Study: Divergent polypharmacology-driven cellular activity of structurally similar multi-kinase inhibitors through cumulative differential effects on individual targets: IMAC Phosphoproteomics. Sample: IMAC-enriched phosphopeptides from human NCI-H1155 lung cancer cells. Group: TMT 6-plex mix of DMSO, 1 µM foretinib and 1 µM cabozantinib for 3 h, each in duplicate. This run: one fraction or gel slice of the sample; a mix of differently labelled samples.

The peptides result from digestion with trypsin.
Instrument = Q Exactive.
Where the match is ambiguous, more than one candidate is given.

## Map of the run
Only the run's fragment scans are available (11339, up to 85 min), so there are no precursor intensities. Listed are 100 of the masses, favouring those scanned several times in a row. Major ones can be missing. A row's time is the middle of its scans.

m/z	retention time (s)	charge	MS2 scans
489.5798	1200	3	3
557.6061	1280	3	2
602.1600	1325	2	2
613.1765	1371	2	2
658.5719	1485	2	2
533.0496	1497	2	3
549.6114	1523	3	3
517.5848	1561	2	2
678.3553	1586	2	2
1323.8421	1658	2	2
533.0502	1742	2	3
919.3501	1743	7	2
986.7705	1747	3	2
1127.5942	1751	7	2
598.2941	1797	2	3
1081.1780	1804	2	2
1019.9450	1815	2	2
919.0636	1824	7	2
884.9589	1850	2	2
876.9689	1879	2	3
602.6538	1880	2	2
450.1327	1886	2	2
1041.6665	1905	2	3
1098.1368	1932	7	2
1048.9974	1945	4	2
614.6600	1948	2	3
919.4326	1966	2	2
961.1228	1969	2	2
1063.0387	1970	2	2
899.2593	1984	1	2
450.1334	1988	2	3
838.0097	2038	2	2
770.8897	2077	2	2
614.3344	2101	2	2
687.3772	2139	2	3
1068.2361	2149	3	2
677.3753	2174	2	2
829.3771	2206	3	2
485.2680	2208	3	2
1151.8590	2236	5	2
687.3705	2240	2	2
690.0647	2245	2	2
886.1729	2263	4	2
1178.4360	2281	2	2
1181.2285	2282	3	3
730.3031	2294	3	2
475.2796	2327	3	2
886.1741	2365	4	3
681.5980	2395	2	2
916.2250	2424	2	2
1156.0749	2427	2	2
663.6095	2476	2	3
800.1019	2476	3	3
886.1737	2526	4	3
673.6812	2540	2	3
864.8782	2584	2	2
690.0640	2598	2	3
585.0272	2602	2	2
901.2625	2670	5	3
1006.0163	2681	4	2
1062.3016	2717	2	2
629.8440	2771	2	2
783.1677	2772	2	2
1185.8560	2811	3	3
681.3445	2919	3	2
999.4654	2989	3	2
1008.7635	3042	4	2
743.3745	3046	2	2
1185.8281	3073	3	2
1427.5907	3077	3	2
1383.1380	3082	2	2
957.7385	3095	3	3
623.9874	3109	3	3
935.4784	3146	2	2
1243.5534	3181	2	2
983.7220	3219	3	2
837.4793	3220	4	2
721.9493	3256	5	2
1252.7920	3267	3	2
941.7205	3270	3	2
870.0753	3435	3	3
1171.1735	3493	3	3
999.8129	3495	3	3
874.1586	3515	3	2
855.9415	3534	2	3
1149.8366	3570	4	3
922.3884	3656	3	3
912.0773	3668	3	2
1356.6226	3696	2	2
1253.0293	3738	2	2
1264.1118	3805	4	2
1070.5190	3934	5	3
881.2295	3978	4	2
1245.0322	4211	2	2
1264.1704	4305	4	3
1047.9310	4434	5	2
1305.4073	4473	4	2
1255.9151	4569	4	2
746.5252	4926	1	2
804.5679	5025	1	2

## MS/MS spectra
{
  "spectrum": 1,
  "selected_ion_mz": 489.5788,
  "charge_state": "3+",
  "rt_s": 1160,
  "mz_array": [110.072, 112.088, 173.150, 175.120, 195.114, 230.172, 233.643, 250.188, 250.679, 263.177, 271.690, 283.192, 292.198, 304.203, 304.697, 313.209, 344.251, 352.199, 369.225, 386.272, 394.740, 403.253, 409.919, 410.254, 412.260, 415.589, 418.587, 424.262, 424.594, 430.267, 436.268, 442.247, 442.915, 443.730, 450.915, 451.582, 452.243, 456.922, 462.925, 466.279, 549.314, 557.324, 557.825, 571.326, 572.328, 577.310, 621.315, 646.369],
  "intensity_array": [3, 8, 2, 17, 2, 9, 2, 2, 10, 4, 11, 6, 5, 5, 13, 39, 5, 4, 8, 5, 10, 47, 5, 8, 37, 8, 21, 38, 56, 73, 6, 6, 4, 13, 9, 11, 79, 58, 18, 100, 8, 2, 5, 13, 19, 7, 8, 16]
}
Assigned peaks:
175.120: y1
369.225: y3
466.279: y4
233.643: y4²⁺
386.272: b1
271.690: b2²⁺
352.199: y3-NH3
549.314: y5-H3PO4
646.369: y6-H3PO4
263.177: b2-NH3²⁺
313.209: b3-H3PO4²⁺
452.243: b5-H3PO4²⁺
456.922: precursor-H3PO4³⁺
195.114: internal PP
112.088: imm(R-NH3)
230.172: whole tag
Interpretation: (tmt)-RRT(ph)PT(ph)PPPR
ID confidence: confident, 99%
From: Serine/arginine repetitive matrix protein 1 (SRRM1, Q8IYB3)

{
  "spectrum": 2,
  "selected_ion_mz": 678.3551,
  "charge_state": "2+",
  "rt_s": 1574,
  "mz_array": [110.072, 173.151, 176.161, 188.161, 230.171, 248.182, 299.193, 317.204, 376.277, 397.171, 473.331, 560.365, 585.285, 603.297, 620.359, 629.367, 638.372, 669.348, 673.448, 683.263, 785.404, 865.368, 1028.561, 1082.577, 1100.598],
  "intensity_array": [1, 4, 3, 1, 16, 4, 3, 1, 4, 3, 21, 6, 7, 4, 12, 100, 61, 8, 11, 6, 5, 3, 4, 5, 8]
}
Assigned peaks:
376.277: y1
473.331: y2
560.365: y3
673.448: y4
397.171: b1
683.263: b4
585.285: b4-H3PO4
785.404: b6-H3PO4
865.368: b6-H2O
629.367: precursor-H3PO4²⁺
669.348: precursor-H2O²⁺
230.171: whole tag
Interpretation: (tmt)-S(ph)NGDLSPK(tmt)
ID confidence: confident, 99%
From: MARCKS-related protein (MARCKSL1, P49006)

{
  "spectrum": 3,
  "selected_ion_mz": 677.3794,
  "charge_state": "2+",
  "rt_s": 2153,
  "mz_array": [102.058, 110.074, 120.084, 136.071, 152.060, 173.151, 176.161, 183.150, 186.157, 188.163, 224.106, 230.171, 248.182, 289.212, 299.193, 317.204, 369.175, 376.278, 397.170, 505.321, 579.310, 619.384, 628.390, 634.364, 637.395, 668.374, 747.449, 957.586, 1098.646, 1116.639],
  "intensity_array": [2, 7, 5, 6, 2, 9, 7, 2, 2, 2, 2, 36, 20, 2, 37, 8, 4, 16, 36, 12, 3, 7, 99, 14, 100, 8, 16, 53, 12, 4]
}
Assigned peaks:
376.278: y1
505.321: y2
634.364: y3
747.449: y4
957.586: y6
397.170: b1
369.175: a1
579.310: a3
628.390: precursor-H3PO4²⁺
668.374: precursor-H2O²⁺
230.171: whole tag
Interpretation: (tmt)-S(ph)PILEEK(tmt)
ID confidence: confident, 99%
From: Nucleosome-remodeling factor subunit BPTF (BPTF, Q12830)

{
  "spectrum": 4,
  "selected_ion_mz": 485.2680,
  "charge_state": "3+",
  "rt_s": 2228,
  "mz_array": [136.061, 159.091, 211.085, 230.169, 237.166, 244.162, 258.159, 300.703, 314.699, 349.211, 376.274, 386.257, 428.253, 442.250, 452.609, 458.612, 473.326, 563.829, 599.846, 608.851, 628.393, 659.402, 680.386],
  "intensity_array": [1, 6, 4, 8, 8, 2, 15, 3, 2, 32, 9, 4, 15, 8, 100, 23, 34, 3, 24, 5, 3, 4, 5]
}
Assigned peaks:
376.274: y1
473.326: y2
237.166: y2²⁺
659.402: y3
258.159: b2²⁺
628.393: b3
314.699: b3²⁺
349.211: b4-H3PO4²⁺
442.250: b5-H3PO4²⁺
452.609: precursor-H3PO4³⁺
159.091: imm(W)
230.169: whole tag
Interpretation: (tmt)-ERLS(ph)WPK(tmt)
ID confidence: confident, 98%
From: Protein AHNAK2 (AHNAK2, Q8IVF2)

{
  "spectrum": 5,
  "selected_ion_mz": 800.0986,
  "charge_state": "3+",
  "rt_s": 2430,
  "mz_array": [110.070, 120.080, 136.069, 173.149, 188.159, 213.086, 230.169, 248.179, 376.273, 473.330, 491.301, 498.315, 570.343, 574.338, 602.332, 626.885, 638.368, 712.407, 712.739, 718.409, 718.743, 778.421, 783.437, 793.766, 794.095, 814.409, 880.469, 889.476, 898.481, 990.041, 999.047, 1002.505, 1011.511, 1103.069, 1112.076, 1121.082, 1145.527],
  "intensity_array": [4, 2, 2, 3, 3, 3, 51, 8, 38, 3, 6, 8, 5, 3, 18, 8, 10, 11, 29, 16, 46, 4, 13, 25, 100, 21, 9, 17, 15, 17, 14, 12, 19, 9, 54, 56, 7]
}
Assigned peaks:
376.273: y1
491.301: y2
638.368: y3
498.315: y4²⁺
602.332: b3
814.409: b5
574.338: a3
794.095: precursor-H2O³⁺
570.343: internal DK(tmt)P
120.080: imm(F)
230.169: whole tag
Interpretation: (ac)-SDK(tmt)PDM(ox)AEIEK(tmt)FDK(tmt)
ID confidence: fairly confident, 90%
From: Thymosin beta-4 (TMSB4X, P62328)

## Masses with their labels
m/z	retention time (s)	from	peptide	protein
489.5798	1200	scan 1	(tmt)-RRT(ph)PT(ph)PPPR	SRRM1
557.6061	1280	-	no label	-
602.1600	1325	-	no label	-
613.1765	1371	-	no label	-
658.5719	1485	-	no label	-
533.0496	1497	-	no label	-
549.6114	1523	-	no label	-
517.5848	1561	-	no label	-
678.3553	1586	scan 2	(tmt)-S(ph)NGDLSPK(tmt)	MARCKSL1
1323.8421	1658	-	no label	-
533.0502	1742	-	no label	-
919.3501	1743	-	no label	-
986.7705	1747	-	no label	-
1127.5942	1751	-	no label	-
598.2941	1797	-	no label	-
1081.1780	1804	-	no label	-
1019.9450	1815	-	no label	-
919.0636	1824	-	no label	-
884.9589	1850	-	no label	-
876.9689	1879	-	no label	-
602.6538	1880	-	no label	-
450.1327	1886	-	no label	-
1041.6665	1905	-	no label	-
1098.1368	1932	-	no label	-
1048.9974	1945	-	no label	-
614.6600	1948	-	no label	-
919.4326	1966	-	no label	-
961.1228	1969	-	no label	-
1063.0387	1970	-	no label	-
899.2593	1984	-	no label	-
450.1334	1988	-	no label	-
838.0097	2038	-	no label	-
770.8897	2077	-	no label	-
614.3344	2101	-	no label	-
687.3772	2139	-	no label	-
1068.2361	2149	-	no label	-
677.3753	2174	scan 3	(tmt)-S(ph)PILEEK(tmt)	BPTF
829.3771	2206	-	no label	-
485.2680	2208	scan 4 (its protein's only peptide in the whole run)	(tmt)-ERLS(ph)WPK(tmt)	AHNAK2 (rests on one peptide)
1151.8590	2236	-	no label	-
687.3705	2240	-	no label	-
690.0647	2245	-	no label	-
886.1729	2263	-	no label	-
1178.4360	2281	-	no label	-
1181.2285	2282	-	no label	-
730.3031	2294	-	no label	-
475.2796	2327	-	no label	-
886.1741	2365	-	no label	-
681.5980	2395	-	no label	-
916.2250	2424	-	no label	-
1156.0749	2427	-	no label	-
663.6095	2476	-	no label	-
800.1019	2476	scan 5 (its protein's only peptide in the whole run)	(ac)-SDK(tmt)PDM(ox)AEIEK(tmt)FDK(tmt)	TMSB4X (rests on one peptide)
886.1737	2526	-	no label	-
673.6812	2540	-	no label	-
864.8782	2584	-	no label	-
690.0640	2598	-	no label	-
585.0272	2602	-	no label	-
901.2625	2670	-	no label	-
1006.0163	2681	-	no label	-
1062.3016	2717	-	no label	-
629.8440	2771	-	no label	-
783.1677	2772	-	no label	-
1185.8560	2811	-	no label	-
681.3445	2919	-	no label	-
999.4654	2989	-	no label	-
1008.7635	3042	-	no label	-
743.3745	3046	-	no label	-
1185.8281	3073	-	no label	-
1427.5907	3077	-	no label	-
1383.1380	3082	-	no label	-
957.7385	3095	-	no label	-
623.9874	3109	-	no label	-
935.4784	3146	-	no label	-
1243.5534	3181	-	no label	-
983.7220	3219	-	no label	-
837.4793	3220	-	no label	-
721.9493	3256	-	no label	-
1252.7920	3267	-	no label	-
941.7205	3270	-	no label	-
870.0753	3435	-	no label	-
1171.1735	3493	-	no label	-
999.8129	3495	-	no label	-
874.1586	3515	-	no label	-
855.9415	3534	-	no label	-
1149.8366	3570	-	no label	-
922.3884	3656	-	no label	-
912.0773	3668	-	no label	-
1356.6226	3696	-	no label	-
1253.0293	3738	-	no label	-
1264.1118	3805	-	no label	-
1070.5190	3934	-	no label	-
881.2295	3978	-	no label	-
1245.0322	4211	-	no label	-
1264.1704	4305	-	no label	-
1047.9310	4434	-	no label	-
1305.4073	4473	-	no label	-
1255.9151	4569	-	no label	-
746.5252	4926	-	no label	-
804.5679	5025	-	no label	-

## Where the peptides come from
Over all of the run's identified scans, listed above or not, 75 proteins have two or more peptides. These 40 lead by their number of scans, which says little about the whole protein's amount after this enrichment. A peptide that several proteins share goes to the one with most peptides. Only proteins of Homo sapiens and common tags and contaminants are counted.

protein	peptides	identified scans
Serine/arginine repetitive matrix protein 1 (SRRM1, Q8IYB3)	6	16
Heat shock protein HSP 90-beta (HSP90AB1, P08238) (or a close relative)	6	9
Serine/arginine repetitive matrix protein 2 (SRRM2, Q9UQ35)	6	8
Bcl-2-associated transcription factor 1 (BCLAF1, Q9NYF8)	2	8
DNA-dependent protein kinase catalytic subunit (PRKDC, P78527)	6	6
Actin, cytoplasmic 1 (ACTB, P60709)	5	6
Eukaryotic initiation factor 4A-I (EIF4A1, P60842)	3	6
Microtubule-associated protein 1B (MAP1B, P46821)	5	5
Elongation factor 2 (EEF2, P13639)	3	5
Pericentriolar material 1 protein (PCM1, Q15154)	2	5
MARCKS-related protein (MARCKSL1, P49006)	2	5
Eukaryotic translation initiation factor 3 subunit C (EIF3C, Q99613)	4	4
Calreticulin (CALR, P27797)	4	4
Proliferation marker protein Ki-67 (MKI67, P46013)	3	4
Histone H1.4 (H1-4, P10412)	3	4
Retinoid-binding protein 7 (RBP7, Q96R05)	3	4
Myosin-10 (MYH10, P35580)	3	4
X-ray repair cross-complementing protein 6 (XRCC6, P12956)	3	4
Pyruvate dehydrogenase E1 component subunit alpha, somatic form, mitochondrial (PDHA1, P08559)	2	4
Eukaryotic translation initiation factor 4B (EIF4B, P23588)	2	4
Heterogeneous nuclear ribonucleoprotein M (HNRNPM, P52272)	2	4
Eukaryotic translation initiation factor 4E transporter (EIF4ENIF1, Q9NRA8)	3	3
Lamin-B1 (LMNB1, P20700)	3	3
Heterogeneous nuclear ribonucleoproteins C1/C2 (HNRNPC, P07910)	3	3
Stathmin (STMN1, P16949)	3	3
Zinc finger protein 318 (ZNF318, Q5VUA4)	3	3
14-3-3 protein beta/alpha (YWHAB, P31946)	2	3
Nucleosome-remodeling factor subunit BPTF (BPTF, Q12830)	2	3
Chromosome alignment-maintaining phosphoprotein 1 (CHAMP1, Q96JM3)	2	3
Histone H3.1 (H3C1, P68431)	2	3
ATP-citrate synthase (ACLY, P53396)	2	3
A-kinase anchor protein 11 (AKAP11, Q9UKA4)	2	3
BUD13 homolog (BUD13, Q9BRD0)	2	3
Putative ribosomal protein uL10-like (RPLP0P6, Q8NHW5) (or a close relative)	2	3
Sorting nexin-17 (SNX17, Q15036)	2	3
Nesprin-2 (SYNE2, Q8WXH0)	2	3
Ubiquitin-like modifier-activating enzyme 1 (UBA1, P22314)	2	3
Isoleucine--tRNA ligase, cytoplasmic (IARS1, P41252)	2	3
Proteasome subunit alpha type-5 (PSMA5, P28066)	2	3
Chromobox protein homolog 1 (CBX1, P83916)	2	2